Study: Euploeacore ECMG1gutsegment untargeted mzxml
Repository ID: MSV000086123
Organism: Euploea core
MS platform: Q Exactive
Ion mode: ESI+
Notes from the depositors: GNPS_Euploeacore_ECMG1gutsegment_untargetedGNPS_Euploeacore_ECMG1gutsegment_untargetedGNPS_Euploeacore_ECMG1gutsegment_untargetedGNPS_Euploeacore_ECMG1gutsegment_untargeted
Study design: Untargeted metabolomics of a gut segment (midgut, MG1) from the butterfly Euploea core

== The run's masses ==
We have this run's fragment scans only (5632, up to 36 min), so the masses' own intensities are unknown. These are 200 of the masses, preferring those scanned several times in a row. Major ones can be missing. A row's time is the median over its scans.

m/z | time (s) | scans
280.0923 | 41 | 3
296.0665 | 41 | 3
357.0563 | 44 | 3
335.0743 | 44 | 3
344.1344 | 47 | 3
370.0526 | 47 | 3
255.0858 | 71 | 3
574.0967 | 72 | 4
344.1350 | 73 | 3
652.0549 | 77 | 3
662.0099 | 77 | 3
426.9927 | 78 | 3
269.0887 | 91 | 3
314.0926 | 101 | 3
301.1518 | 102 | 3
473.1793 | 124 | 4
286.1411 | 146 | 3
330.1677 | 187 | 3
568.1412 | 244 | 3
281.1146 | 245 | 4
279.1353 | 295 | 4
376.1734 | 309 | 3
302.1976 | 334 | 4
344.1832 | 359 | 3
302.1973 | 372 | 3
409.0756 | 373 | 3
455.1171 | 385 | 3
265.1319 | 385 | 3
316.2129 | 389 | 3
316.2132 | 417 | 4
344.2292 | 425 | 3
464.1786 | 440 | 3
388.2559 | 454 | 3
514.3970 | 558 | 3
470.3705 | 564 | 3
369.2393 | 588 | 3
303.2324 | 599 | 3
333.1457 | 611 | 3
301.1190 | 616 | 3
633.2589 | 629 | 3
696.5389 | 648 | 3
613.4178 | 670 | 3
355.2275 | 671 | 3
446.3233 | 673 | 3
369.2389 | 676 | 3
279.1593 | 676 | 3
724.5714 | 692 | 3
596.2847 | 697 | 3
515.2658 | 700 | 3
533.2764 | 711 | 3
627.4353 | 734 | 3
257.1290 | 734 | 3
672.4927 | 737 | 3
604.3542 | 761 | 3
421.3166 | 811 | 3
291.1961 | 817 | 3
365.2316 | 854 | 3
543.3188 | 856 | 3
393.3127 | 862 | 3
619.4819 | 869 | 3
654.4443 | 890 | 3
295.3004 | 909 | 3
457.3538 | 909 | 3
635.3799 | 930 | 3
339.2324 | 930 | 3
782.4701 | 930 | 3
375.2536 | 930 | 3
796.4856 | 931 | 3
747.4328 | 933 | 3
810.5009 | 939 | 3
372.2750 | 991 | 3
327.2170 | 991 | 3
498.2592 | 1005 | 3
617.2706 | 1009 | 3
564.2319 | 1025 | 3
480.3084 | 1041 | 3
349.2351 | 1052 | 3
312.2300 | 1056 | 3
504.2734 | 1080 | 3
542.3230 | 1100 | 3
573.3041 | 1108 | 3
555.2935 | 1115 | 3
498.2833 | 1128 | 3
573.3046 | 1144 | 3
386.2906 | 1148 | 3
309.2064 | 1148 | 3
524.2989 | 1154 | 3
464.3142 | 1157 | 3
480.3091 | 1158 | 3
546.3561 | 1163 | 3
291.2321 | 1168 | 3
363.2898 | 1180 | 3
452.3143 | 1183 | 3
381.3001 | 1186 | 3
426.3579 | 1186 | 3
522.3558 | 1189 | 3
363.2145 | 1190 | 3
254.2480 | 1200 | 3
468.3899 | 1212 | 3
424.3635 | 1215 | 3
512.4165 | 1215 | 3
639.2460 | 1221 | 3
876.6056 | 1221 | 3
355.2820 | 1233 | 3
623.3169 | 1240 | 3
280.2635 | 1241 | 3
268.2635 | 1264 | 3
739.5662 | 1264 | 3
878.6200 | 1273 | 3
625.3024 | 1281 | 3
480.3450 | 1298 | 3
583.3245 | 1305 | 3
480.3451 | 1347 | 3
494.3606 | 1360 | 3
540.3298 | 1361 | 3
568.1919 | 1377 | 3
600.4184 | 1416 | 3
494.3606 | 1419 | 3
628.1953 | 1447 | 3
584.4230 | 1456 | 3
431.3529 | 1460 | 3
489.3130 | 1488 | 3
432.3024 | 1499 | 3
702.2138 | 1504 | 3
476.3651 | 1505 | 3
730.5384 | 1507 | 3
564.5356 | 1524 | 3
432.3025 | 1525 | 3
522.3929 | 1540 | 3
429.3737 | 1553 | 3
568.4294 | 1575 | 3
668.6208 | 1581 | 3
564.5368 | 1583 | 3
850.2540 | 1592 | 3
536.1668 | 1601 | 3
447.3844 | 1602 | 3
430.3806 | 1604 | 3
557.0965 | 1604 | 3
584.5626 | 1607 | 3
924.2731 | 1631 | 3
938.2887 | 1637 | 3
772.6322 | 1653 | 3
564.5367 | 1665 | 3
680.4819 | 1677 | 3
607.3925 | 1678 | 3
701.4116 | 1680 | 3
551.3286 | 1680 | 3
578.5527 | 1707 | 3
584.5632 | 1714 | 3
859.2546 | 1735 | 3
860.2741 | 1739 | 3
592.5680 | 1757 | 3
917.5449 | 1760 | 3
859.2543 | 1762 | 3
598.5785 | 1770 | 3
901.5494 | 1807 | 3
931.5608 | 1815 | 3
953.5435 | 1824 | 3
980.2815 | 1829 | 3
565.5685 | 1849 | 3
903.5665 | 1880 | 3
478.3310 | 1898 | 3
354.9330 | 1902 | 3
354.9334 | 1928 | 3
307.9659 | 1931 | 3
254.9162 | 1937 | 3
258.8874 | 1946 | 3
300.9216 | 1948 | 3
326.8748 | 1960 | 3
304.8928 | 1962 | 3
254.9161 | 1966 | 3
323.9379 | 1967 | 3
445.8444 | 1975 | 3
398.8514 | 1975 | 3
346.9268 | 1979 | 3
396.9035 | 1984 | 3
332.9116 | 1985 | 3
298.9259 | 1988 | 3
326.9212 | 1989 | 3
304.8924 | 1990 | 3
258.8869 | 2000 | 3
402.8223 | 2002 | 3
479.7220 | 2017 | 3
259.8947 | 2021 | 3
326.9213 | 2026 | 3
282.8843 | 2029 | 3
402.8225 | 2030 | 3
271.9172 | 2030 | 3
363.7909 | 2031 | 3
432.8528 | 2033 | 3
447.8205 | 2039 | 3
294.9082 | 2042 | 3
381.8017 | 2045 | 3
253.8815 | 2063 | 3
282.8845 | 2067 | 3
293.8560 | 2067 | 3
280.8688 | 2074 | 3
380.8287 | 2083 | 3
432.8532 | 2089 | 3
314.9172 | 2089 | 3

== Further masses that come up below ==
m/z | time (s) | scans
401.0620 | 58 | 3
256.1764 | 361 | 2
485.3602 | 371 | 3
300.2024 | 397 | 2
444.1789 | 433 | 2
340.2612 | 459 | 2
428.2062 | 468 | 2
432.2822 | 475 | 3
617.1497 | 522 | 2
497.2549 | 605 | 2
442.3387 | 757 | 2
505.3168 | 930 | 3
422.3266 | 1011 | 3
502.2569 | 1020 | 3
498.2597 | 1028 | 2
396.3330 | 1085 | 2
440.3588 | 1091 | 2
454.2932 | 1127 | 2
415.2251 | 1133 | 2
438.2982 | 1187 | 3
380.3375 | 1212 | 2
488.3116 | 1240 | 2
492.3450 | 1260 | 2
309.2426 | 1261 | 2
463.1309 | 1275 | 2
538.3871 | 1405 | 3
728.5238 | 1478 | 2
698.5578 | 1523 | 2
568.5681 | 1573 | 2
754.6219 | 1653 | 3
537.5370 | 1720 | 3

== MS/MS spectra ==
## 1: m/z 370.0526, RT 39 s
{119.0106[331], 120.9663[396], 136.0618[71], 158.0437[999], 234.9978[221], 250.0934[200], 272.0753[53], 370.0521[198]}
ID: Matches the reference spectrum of adenosine 5'-monophosphate. Formula C10H14N5O7P, ion [M+Na]+, structure Nc1ncnc2c1ncn2C1OC(COP(=O)(O)O)C(O)C1O.
Fragment ions: 119.0106 C5H4NaO2+; 136.0618 C5H6N5+ protonated adenine; 158.0437 C5H5N5Na+; 370.0521 precursor

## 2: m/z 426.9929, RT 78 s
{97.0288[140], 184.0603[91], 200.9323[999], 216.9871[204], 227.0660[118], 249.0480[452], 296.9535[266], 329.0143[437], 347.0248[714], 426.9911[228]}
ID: [M+Na]+, C9H14N2O12P2, n1c(O)ccn(C2OC(COP(=O)(O)OP(=O)(O)O)C(O)C2O)c1=O, Uridine 5'-diphosphate [level 2].
Fragment ions: 97.0288 C5H5O2+; 184.0603 C8H10NO4+; 216.9871 C5H7NaO6P+; 227.0660 C9H11N2O5+; 329.0143 C9H11N2NaO8P+; 347.0248 C9H13N2NaO9P+; 426.9911 precursor

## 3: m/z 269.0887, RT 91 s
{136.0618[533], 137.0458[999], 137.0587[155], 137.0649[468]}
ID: [M+H]+ of C10H12N4O5, probably Inosine, O=c1nc[nH]c2c1ncn2C1OC(CO)C(O)C1O. Class: Purine nucleosides.
Ranked candidates for C10H12N4O5 [M+H]+: Inosine, O=c1nc[nH]c2c1ncn2C1OC(CO)C(O)C1O (78%); Allopurinol riboside, OCC1OC(n2ncc3c(O)ncnc32)C(O)C1O (12%); none of these (10%)
Fragment ions: 137.0458 C5H5N4O+; 137.0587 C6H7N3O+•

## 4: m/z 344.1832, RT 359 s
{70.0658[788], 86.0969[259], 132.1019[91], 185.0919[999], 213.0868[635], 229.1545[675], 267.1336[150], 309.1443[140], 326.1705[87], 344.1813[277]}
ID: [M+H]+ of C15H25N3O6; a weak lead is Asp-Pro-Ile, CCC(C)C(NC(=O)C1CCCN1C(=O)C(N)CC(=O)O)C(=O)O or something close to it.
Ranked candidates for C15H25N3O6 [M+H]+: Asp-Pro-Ile, CCC(C)C(NC(=O)C1CCCN1C(=O)C(N)CC(=O)O)C(=O)O (24%); Asp-Pro-Leu, CC(C)CC(NC(=O)C1CCCN1C(=O)C(N)CC(=O)O)C(=O)O (16%); none of these (60%)
Fragment ions: 70.0658 C4H8N+; 86.0969 C5H12N+; 132.1019 C6H14NO2+; 185.0919 C8H13N2O3+; 213.0868 C9H13N2O4+; 229.1545 C11H21N2O3+; 267.1336 C13H19N2O4+; 309.1443 C15H21N2O5+; 326.1705 C15H24N3O5+; 344.1813 precursor

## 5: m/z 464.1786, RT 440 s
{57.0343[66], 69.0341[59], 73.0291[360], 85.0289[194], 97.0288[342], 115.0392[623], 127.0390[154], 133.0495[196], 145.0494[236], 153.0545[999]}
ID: C19H26O12, seen as [M+NH4]+. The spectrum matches Gaultherin, O(c1ccccc1C(=O)OC)C1OC(COC2OCC(O)C(O)C2O)C(O)C(O)C1O (MSI level 2). Stereochemistry is not determined.
Fragment ions: 57.0343 C3H5O+; 69.0341 C4H5O+; 73.0291 C3H5O2+; 85.0289 C4H5O2+; 97.0288 C5H5O2+; 115.0392 C5H7O3+; 127.0390 C6H7O3+; 133.0495 C5H9O4+; 145.0494 C6H9O4+; 153.0545 C8H9O3+

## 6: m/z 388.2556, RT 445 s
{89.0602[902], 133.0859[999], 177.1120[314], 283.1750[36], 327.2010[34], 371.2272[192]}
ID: Octaethylene glycol, OCCOCCOCCOCCOCCOCCOCCOCCO; C16H34O9, [M+NH4]+. No standard was run.
Ranked candidates for C16H34O9 [M+NH4]+: Octaethylene glycol, OCCOCCOCCOCCOCCOCCOCCOCCO (90%); none of these (10%)
Fragment ions: 89.0602 C4H9O2+; 133.0859 C6H13O3+; 177.1120 C8H17O4+; 371.2272 C16H35O9+

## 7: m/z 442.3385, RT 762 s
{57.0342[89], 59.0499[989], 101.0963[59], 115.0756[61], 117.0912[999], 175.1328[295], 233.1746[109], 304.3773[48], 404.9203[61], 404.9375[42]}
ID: [M+NH4]+ of C21H44O8, probably PPG (7), CC(O)COC(C)COC(C)COC(C)COC(C)COC(C)COC(C)CO. Class: Organooxygen compounds.
Ranked candidates for C21H44O8 [M+NH4]+: PPG (7), CC(O)COC(C)COC(C)COC(C)COC(C)COC(C)COC(C)CO (84%); CC(O)COCC(C)OCC(C)OCC(C)OCC(C)OCC(C)OCC(C)O (3%); none of these (13%)
Fragment ions: 57.0342 C3H5O+; 59.0499 C3H7O+; 101.0963 C6H13O+; 115.0756 C6H11O2+; 117.0912 C6H13O2+; 175.1328 C9H19O3+; 233.1746 C12H25O4+

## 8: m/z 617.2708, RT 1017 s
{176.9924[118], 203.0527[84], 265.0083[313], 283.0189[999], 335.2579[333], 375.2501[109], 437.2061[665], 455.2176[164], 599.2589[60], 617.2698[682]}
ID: Probably LPI 18:3, C27H47O12P, as [M+Na]+.
Fragment ions: 176.9924 C3H7NaO5P+; 203.0527 C6H12NaO6+; 265.0083 C6H11NaO8P+; 283.0189 C6H13NaO9P+; 375.2501 C21H36NaO4+; 437.2061 C21H35NaO6P+; 455.2176 C21H37NaO7P+; 599.2589 C27H45NaO11P+; 617.2698 precursor

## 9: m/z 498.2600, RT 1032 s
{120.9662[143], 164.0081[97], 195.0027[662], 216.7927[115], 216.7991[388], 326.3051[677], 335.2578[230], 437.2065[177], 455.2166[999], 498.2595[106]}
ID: Probably LPE 18:3, C23H42NO7P, as [M+Na]+.
Fragment ions: 164.0081 C2H8NNaO4P+; 195.0027 C3H9NaO6P+; 326.3051 C20H40NO2+; 437.2065 C21H35NaO6P+; 455.2166 C21H37NaO7P+; 498.2595 precursor

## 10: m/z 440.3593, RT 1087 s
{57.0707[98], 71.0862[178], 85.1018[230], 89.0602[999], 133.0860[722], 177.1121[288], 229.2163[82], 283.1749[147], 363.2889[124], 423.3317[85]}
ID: [M+NH4]+ of C22H46O7; a weak lead is CCCCCCCCCCOCCOCCOCCOCCOCCOCCO or something close to it.
Fragment ions: 57.0707 C4H9+; 71.0862 C5H11+; 85.1018 C6H13+; 89.0602 C4H9O2+; 133.0860 C6H13O3+; 177.1121 C8H17O4+; 229.2163 C14H29O2+; 283.1749 C12H27O7+; 423.3317 C22H47O7+

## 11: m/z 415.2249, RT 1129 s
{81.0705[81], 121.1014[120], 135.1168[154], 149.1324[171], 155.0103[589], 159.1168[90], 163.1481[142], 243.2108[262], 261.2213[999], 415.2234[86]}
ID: Tentatively the lipid LPA 18:3 (C21H37O7P, [M+H-H2O]+). Another ion of the same compound would help confirm this.
Fragment ions: 81.0705 C6H9+; 121.1014 C9H13+; 135.1168 C10H15+; 149.1324 C11H17+; 155.0103 C3H8O5P+; 159.1168 C12H15+; 163.1481 C12H19+; 243.2108 C18H27+; 261.2213 C18H29O+; 415.2234 precursor

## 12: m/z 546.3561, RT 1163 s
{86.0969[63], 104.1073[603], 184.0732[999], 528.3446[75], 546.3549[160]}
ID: Level 3: LPC 20:3 | C28H52NO7P | [M+H]+.
Fragment ions: 86.0969 C5H12N+; 104.1073 C5H14NO+; 184.0732 C5H15NO4P+; 528.3446 C28H51NO6P+; 546.3549 precursor

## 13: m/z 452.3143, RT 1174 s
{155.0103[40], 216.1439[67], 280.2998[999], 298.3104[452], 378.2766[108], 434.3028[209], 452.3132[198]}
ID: Tentatively the lipid LPE O-17:1 (C22H46NO6P, [M+H]+).
Fragment ions: 280.2998 C19H38N+; 298.3104 C19H40NO+; 378.2766 C19H41NO4P+; 434.3028 C22H45NO5P+; 452.3132 precursor

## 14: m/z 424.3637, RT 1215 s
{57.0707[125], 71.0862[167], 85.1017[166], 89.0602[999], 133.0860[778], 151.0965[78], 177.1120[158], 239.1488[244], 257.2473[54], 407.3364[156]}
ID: [M+NH4]+ of C22H46O6; probably Laureth-5, CCCCCCCCCCCCOCCOCCOCCOCCOCCO or a near isomer.
Fragment ions: 57.0707 C4H9+; 71.0862 C5H11+; 85.1017 C6H13+; 151.0965 C6H15O4+; 239.1488 C10H23O6+; 407.3364 C22H47O6+

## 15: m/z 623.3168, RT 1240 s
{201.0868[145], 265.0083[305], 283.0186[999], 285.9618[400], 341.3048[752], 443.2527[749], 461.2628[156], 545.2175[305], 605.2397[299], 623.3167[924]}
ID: Probably LPI 18:0, C27H53O12P, as [M+Na]+.
Fragment ions: 265.0083 C6H11NaO8P+; 283.0186 C6H13NaO9P+; 341.3048 C21H41O3+; 443.2527 C21H41NaO6P+; 461.2628 C21H43NaO7P+; 623.3167 precursor

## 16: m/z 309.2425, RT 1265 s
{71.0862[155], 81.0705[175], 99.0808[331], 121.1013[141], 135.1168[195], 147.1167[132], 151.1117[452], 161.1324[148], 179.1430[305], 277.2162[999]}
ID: Probably FA 18:3;O methyl ester, C19H32O3, as [M+H]+.
Fragment ions: 71.0862 C5H11+; 81.0705 C6H9+; 99.0808 C6H11O+; 121.1013 C9H13+; 135.1168 C10H15+; 147.1167 C11H15+; 151.1117 C10H15O+; 161.1324 C12H17+; 179.1430 C12H19O+; 277.2162 C18H29O2+

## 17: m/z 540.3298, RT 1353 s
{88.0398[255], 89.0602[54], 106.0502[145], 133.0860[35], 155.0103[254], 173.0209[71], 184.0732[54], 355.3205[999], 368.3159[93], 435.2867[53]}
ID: Tentatively the lipid LPS 19:0 (C25H50NO9P, [M+H]+).
Fragment ions: 88.0398 C3H6NO2+; 89.0602 C4H9O2+; 106.0502 C3H8NO3+; 155.0103 C3H8O5P+; 173.0209 C3H10O6P+; 184.0732 C5H15NO4P+; 355.3205 C22H43O3+; 368.3159 C22H42NO3+; 435.2867 C22H44O6P+

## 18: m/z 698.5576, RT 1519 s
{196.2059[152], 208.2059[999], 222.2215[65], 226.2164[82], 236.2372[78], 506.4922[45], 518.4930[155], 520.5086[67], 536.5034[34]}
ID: Tentatively the lipid HexCer 34:2;O2 (C40H75NO8, [M+H]+).
Fragment ions: 196.2059 C13H26N+; 208.2059 C14H26N+; 222.2215 C15H28N+; 226.2164 C14H28NO+; 236.2372 C16H30N+; 506.4922 C33H64NO2+; 518.4930 C34H64NO2+; 520.5086 C34H66NO2+

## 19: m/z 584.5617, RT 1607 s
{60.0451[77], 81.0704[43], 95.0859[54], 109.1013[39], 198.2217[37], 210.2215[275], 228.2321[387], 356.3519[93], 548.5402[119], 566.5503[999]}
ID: Tentatively the lipid Cer 36:0;O3 (C36H73NO4, [M+H]+).
Fragment ions: 60.0451 C2H6NO+; 81.0704 C6H9+; 95.0859 C7H11+; 210.2215 C14H28N+; 228.2321 C14H30NO+; 356.3519 C22H46NO2+; 548.5402 C36H70NO2+; 566.5503 C36H72NO3+

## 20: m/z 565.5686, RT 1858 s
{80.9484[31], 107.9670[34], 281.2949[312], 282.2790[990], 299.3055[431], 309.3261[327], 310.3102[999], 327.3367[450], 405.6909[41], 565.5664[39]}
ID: [M+H]+ of C36H72N2O2; probably N-[2-(hexadecanoylamino)ethyl]octadecanamide, CCCCCCCCCCCCCCCCCC(=O)NCCNC(=O)CCCCCCCCCCCCCCC or a near isomer. Class: Fatty Acyls.
Fragment ions: 281.2949 C18H37N2+; 282.2790 C18H36NO+; 299.3055 C18H39N2O+; 309.3261 C20H41N2+; 310.3102 C20H40NO+; 327.3367 C20H43N2O+; 565.5664 precursor

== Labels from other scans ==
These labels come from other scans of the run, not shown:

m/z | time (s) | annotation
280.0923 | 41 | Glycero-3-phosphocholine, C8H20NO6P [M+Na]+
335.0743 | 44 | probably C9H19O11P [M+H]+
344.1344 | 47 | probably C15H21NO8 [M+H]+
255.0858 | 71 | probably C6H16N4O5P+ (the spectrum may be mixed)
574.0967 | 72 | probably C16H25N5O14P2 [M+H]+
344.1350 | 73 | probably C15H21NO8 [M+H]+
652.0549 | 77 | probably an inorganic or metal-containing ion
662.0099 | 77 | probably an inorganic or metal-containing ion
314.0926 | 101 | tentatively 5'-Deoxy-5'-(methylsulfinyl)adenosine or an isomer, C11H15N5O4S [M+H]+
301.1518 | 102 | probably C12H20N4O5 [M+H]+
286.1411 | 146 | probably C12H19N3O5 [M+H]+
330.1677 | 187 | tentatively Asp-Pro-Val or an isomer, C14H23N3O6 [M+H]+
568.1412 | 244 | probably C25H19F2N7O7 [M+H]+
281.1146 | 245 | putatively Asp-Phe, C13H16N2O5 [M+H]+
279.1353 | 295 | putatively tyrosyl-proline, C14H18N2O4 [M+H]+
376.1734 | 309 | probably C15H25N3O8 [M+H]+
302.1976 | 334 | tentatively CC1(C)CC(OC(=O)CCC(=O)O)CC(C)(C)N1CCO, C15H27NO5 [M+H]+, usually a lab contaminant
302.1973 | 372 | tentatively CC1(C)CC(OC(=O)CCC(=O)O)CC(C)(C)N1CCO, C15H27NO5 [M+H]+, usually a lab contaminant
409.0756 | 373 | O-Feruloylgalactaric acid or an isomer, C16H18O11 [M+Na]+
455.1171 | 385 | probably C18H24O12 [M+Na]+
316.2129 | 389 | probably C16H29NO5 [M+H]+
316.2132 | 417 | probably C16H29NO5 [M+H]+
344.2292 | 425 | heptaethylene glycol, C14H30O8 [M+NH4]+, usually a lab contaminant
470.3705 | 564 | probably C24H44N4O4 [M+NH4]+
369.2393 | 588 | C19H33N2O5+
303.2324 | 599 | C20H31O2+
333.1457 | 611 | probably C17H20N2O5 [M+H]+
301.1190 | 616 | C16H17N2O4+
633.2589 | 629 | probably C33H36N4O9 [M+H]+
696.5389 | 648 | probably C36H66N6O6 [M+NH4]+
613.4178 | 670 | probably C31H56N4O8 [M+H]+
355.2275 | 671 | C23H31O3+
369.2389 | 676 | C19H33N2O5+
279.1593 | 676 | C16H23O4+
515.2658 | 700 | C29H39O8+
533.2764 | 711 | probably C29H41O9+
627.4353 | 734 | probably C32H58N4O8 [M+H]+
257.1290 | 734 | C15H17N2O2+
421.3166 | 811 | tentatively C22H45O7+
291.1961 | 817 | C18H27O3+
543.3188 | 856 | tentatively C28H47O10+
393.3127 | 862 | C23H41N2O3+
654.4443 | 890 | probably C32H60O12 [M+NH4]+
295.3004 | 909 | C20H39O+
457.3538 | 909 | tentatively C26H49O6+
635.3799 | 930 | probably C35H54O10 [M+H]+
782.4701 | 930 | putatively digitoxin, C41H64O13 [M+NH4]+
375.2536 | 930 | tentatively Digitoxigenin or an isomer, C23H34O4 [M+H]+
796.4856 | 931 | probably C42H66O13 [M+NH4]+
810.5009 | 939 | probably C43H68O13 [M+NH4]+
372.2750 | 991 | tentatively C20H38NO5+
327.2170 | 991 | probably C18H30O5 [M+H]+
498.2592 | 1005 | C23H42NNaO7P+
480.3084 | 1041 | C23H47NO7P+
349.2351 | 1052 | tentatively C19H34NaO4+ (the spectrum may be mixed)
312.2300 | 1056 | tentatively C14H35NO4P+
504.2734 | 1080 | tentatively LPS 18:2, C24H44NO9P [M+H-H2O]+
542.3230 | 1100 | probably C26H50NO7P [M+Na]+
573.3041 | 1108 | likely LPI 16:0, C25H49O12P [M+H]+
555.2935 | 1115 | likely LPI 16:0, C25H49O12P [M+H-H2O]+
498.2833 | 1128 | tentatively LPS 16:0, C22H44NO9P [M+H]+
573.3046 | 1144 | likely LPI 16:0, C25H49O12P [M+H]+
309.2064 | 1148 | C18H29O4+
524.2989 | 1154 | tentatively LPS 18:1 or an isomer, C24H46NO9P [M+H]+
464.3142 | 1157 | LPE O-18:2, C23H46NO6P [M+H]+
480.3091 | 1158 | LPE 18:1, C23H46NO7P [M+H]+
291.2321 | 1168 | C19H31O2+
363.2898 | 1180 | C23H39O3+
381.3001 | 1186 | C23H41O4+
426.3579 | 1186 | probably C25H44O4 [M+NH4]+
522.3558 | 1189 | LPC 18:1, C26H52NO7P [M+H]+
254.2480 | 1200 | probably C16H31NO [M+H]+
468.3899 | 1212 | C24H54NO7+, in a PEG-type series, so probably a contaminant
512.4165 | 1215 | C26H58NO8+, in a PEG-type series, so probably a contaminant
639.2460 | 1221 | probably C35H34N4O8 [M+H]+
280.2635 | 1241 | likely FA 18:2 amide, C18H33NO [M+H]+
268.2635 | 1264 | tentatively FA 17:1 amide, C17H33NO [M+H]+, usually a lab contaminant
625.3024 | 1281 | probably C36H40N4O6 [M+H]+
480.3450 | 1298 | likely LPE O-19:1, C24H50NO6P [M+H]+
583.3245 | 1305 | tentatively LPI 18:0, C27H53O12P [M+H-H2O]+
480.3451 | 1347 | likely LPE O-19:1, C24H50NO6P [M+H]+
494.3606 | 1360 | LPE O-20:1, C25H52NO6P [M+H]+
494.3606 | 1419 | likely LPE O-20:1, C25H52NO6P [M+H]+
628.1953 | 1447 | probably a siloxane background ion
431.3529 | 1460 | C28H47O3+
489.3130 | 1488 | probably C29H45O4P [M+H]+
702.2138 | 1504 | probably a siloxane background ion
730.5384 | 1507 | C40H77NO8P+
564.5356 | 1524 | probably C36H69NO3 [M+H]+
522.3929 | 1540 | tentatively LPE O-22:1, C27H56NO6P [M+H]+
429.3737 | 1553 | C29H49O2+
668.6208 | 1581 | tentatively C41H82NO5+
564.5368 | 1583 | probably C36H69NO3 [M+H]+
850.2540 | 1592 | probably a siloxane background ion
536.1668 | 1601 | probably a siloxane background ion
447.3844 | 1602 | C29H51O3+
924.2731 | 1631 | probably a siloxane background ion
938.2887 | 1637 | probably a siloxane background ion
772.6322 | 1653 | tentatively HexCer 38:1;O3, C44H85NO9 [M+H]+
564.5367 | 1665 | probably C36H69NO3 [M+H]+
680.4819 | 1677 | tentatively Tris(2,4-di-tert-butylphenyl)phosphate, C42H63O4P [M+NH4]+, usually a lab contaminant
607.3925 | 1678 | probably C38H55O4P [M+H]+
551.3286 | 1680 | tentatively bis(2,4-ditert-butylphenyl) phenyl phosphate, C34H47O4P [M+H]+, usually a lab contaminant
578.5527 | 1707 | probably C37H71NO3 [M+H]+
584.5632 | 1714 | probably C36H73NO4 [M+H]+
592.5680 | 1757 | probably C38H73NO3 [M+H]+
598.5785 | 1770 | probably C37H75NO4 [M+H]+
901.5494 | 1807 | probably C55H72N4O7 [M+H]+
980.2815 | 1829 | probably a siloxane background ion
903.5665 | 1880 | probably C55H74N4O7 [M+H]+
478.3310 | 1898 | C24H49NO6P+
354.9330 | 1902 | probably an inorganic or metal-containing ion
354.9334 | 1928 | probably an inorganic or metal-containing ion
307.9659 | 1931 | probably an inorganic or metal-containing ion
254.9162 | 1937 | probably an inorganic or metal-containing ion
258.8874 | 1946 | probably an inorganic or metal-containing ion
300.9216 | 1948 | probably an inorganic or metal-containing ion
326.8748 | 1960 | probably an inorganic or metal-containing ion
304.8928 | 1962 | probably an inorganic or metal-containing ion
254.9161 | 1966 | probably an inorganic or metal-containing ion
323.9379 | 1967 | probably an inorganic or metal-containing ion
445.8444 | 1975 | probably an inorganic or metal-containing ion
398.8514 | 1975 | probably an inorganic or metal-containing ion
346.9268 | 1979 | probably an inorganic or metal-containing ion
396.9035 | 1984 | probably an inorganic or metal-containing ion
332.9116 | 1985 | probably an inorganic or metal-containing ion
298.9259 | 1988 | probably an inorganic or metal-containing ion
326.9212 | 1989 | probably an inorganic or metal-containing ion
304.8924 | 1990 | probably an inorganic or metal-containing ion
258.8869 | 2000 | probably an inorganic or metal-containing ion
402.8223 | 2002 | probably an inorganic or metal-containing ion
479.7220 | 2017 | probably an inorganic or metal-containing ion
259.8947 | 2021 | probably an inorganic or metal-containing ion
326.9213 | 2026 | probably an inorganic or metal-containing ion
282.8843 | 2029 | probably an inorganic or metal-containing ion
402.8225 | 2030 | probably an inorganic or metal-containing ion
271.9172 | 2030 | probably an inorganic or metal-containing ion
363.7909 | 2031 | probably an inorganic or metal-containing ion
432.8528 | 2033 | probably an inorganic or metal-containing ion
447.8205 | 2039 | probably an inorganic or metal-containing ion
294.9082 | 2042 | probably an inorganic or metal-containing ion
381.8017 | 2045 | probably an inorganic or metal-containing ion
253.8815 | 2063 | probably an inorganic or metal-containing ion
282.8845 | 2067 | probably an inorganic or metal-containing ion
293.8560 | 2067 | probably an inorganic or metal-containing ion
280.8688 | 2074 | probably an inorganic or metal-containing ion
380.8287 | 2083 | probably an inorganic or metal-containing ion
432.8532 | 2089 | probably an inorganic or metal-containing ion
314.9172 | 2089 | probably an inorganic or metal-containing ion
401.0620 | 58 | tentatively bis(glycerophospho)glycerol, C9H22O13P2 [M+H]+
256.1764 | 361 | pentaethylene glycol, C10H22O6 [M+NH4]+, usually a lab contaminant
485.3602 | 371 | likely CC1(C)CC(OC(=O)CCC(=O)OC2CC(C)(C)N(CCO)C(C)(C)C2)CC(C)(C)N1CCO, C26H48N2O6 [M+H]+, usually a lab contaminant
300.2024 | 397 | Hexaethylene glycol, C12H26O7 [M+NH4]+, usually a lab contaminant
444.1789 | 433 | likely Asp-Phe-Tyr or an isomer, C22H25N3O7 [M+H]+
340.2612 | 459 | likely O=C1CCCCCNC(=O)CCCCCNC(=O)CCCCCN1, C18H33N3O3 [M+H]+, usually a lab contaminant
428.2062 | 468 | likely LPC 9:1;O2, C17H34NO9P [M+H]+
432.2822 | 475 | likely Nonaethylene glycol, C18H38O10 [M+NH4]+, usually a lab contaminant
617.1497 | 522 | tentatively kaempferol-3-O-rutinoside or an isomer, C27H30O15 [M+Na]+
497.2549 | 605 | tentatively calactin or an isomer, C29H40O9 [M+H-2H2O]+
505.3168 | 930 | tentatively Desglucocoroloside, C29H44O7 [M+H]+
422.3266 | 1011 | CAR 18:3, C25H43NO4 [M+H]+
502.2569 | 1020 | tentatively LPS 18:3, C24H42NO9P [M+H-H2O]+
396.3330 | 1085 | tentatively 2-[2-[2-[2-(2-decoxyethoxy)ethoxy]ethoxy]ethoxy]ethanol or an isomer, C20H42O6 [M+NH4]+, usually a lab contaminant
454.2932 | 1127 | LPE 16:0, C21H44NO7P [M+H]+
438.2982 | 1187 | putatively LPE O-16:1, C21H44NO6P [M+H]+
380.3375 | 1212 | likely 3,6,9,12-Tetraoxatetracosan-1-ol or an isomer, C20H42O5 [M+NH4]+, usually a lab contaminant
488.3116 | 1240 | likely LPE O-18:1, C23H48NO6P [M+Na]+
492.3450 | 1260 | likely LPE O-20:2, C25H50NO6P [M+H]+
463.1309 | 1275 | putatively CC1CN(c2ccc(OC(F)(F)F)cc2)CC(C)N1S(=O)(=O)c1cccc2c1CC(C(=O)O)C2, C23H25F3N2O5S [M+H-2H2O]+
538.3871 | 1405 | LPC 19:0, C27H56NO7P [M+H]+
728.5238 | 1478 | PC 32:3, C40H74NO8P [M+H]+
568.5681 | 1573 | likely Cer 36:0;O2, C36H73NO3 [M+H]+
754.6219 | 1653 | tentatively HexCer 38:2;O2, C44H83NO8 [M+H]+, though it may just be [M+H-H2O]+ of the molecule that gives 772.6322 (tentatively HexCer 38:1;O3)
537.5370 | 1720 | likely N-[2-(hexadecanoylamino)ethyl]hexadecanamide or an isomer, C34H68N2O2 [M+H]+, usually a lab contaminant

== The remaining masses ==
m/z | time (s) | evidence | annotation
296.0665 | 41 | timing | probably [M+K]+ of the molecule that gives 280.0923 (Glycero-3-phosphocholine)
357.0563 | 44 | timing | probably [M+Na]+ of the molecule that gives 335.0743 (C9H19O11P)
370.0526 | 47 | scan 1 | putatively adenosine 5'-monophosphate, C10H14N5O7P [M+Na]+
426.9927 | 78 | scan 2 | putatively Uridine 5'-diphosphate, C9H14N2O12P2 [M+Na]+
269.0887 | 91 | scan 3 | likely Inosine, C10H12N4O5 [M+H]+
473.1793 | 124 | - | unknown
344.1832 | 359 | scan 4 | tentatively Asp-Pro-Ile or an isomer, C15H25N3O6 [M+H]+
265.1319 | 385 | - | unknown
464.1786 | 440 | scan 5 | putatively Gaultherin or an isomer, C19H26O12 [M+NH4]+
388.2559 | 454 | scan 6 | Octaethylene glycol, C16H34O9 [M+NH4]+, usually a lab contaminant
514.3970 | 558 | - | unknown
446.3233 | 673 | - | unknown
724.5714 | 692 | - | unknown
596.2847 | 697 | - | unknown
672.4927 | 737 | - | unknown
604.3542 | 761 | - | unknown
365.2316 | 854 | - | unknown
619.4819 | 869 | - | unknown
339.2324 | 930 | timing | probably [M+H-2H2O]+ of the molecule that gives 375.2536 (tentatively Digitoxigenin or an isomer)
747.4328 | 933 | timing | probably [M+H-H2O]+ of the molecule that gives 782.4701 (putatively digitoxin)
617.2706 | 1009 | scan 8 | likely LPI 18:3, C27H47O12P [M+Na]+
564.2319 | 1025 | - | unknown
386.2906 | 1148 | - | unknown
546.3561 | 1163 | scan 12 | LPC 20:3, C28H52NO7P [M+H]+
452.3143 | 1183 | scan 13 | tentatively LPE O-17:1, C22H46NO6P [M+H]+
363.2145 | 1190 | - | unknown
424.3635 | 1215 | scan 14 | likely Laureth-5 or an isomer, C22H46O6 [M+NH4]+, usually a lab contaminant
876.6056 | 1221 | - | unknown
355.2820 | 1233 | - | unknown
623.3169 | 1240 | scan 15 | likely LPI 18:0, C27H53O12P [M+Na]+
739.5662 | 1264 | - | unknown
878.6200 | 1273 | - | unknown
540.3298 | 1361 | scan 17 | tentatively LPS 19:0, C25H50NO9P [M+H]+
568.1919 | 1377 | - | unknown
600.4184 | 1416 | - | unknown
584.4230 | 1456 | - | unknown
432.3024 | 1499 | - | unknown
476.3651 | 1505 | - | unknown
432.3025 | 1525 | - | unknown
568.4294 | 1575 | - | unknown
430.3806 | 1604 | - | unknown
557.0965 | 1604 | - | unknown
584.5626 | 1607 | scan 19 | tentatively Cer 36:0;O3, C36H73NO4 [M+H]+
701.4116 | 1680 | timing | probably [M+K]+ of the molecule that gives 680.4819 (tentatively Tris(2,4-di-tert-butylphenyl)phosphate), usually a lab contaminant
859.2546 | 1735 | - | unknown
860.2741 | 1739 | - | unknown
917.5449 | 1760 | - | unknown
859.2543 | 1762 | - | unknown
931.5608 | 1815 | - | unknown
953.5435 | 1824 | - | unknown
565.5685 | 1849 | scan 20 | likely N-[2-(hexadecanoylamino)ethyl]octadecanamide or an isomer, C36H72N2O2 [M+H]+, usually a lab contaminant
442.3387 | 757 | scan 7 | likely PPG (7), C21H44O8 [M+NH4]+, usually a lab contaminant
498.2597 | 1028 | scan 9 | likely LPE 18:3, C23H42NO7P [M+Na]+
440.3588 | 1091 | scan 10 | tentatively CCCCCCCCCCOCCOCCOCCOCCOCCOCCO or an isomer, C22H46O7 [M+NH4]+, usually a lab contaminant
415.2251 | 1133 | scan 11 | tentatively LPA 18:3, C21H37O7P [M+H-H2O]+
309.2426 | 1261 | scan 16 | likely FA 18:3;O methyl ester, C19H32O3 [M+H]+
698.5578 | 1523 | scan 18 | tentatively HexCer 34:2;O2, C40H75NO8 [M+H]+

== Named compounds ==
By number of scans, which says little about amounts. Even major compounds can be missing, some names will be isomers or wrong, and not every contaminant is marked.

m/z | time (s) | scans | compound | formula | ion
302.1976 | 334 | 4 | tentatively CC1(C)CC(OC(=O)CCC(=O)O)CC(C)(C)N1CCO, usually a lab contaminant | C15H27NO5 | [M+H]+
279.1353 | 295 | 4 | putatively tyrosyl-proline | C14H18N2O4 | [M+H]+
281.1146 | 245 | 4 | putatively Asp-Phe | C13H16N2O5 | [M+H]+
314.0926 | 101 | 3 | tentatively 5'-Deoxy-5'-(methylsulfinyl)adenosine or an isomer | C11H15N5O4S | [M+H]+
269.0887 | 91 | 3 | likely Inosine | C10H12N4O5 | [M+H]+
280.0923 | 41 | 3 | Glycero-3-phosphocholine | C8H20NO6P | [M+Na]+
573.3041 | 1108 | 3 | likely LPI 16:0 | C25H49O12P | [M+H]+
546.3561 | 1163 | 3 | LPC 20:3 | C28H52NO7P | [M+H]+
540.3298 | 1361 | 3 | tentatively LPS 19:0 | C25H50NO9P | [M+H]+
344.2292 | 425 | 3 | heptaethylene glycol, usually a lab contaminant | C14H30O8 | [M+NH4]+
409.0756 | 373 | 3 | O-Feruloylgalactaric acid or an isomer | C16H18O11 | [M+Na]+
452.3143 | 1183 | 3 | tentatively LPE O-17:1 | C22H46NO6P | [M+H]+
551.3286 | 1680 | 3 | tentatively bis(2,4-ditert-butylphenyl) phenyl phosphate, usually a lab contaminant | C34H47O4P | [M+H]+
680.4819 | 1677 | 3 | tentatively Tris(2,4-di-tert-butylphenyl)phosphate, usually a lab contaminant | C42H63O4P | [M+NH4]+
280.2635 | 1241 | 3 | likely FA 18:2 amide | C18H33NO | [M+H]+
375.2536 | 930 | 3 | tentatively Digitoxigenin or an isomer | C23H34O4 | [M+H]+
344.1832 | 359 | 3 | tentatively Asp-Pro-Ile or an isomer | C15H25N3O6 | [M+H]+
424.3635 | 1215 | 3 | likely Laureth-5 or an isomer, usually a lab contaminant | C22H46O6 | [M+NH4]+
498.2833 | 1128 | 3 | tentatively LPS 16:0 | C22H44NO9P | [M+H]+
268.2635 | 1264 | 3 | tentatively FA 17:1 amide, usually a lab contaminant | C17H33NO | [M+H]+
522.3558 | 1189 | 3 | LPC 18:1 | C26H52NO7P | [M+H]+
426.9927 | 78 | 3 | putatively Uridine 5'-diphosphate | C9H14N2O12P2 | [M+Na]+
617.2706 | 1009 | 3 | likely LPI 18:3 | C27H47O12P | [M+Na]+
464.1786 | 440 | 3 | putatively Gaultherin or an isomer | C19H26O12 | [M+NH4]+
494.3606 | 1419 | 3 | likely LPE O-20:1 | C25H52NO6P | [M+H]+
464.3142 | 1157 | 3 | LPE O-18:2 | C23H46NO6P | [M+H]+
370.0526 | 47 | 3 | putatively adenosine 5'-monophosphate | C10H14N5O7P | [M+Na]+
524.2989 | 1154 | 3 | tentatively LPS 18:1 or an isomer | C24H46NO9P | [M+H]+
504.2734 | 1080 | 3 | tentatively LPS 18:2 | C24H44NO9P | [M+H-H2O]+
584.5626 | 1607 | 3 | tentatively Cer 36:0;O3 | C36H73NO4 | [M+H]+
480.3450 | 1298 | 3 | likely LPE O-19:1 | C24H50NO6P | [M+H]+
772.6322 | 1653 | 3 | tentatively HexCer 38:1;O3 | C44H85NO9 | [M+H]+
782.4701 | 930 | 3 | putatively digitoxin | C41H64O13 | [M+NH4]+
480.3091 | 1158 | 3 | LPE 18:1 | C23H46NO7P | [M+H]+
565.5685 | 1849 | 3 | likely N-[2-(hexadecanoylamino)ethyl]octadecanamide or an isomer, usually a lab contaminant | C36H72N2O2 | [M+H]+
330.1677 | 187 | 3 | tentatively Asp-Pro-Val or an isomer | C14H23N3O6 | [M+H]+
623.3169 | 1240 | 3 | likely LPI 18:0 | C27H53O12P | [M+Na]+
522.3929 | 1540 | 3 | tentatively LPE O-22:1 | C27H56NO6P | [M+H]+
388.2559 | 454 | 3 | Octaethylene glycol, usually a lab contaminant | C16H34O9 | [M+NH4]+
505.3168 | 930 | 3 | tentatively Desglucocoroloside | C29H44O7 | [M+H]+
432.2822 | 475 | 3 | likely Nonaethylene glycol, usually a lab contaminant | C18H38O10 | [M+NH4]+
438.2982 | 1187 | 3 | putatively LPE O-16:1 | C21H44NO6P | [M+H]+
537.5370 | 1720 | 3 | likely N-[2-(hexadecanoylamino)ethyl]hexadecanamide or an isomer, usually a lab contaminant | C34H68N2O2 | [M+H]+
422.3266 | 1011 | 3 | CAR 18:3 | C25H43NO4 | [M+H]+
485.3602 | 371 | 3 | likely CC1(C)CC(OC(=O)CCC(=O)OC2CC(C)(C)N(CCO)C(C)(C)C2)CC(C)(C)N1CCO, usually a lab contaminant | C26H48N2O6 | [M+H]+
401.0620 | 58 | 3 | tentatively bis(glycerophospho)glycerol | C9H22O13P2 | [M+H]+
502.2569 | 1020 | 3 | tentatively LPS 18:3 | C24H42NO9P | [M+H-H2O]+
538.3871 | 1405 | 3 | LPC 19:0 | C27H56NO7P | [M+H]+
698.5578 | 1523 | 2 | tentatively HexCer 34:2;O2 | C40H75NO8 | [M+H]+
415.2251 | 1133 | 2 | tentatively LPA 18:3 | C21H37O7P | [M+H-H2O]+
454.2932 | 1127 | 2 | LPE 16:0 | C21H44NO7P | [M+H]+
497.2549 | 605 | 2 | tentatively calactin or an isomer | C29H40O9 | [M+H-2H2O]+
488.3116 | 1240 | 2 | likely LPE O-18:1 | C23H48NO6P | [M+Na]+
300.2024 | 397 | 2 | Hexaethylene glycol, usually a lab contaminant | C12H26O7 | [M+NH4]+
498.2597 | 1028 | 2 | likely LPE 18:3 | C23H42NO7P | [M+Na]+
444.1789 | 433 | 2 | likely Asp-Phe-Tyr or an isomer | C22H25N3O7 | [M+H]+
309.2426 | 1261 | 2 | likely FA 18:3;O methyl ester | C19H32O3 | [M+H]+
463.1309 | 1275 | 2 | putatively CC1CN(c2ccc(OC(F)(F)F)cc2)CC(C)N1S(=O)(=O)c1cccc2c1CC(C(=O)O)C2 | C23H25F3N2O5S | [M+H-2H2O]+
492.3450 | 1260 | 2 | likely LPE O-20:2 | C25H50NO6P | [M+H]+
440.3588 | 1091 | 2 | tentatively CCCCCCCCCCOCCOCCOCCOCCOCCOCCO or an isomer, usually a lab contaminant | C22H46O7 | [M+NH4]+
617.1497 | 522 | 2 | tentatively kaempferol-3-O-rutinoside or an isomer | C27H30O15 | [M+Na]+
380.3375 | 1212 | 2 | likely 3,6,9,12-Tetraoxatetracosan-1-ol or an isomer, usually a lab contaminant | C20H42O5 | [M+NH4]+
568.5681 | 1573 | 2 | likely Cer 36:0;O2 | C36H73NO3 | [M+H]+
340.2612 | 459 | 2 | likely O=C1CCCCCNC(=O)CCCCCNC(=O)CCCCCN1, usually a lab contaminant | C18H33N3O3 | [M+H]+
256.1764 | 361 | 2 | pentaethylene glycol, usually a lab contaminant | C10H22O6 | [M+NH4]+
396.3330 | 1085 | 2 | tentatively 2-[2-[2-[2-(2-decoxyethoxy)ethoxy]ethoxy]ethoxy]ethanol or an isomer, usually a lab contaminant | C20H42O6 | [M+NH4]+
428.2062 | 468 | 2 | likely LPC 9:1;O2 | C17H34NO9P | [M+H]+
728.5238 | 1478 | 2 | PC 32:3 | C40H74NO8P | [M+H]+
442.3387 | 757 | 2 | likely PPG (7), usually a lab contaminant | C21H44O8 | [M+NH4]+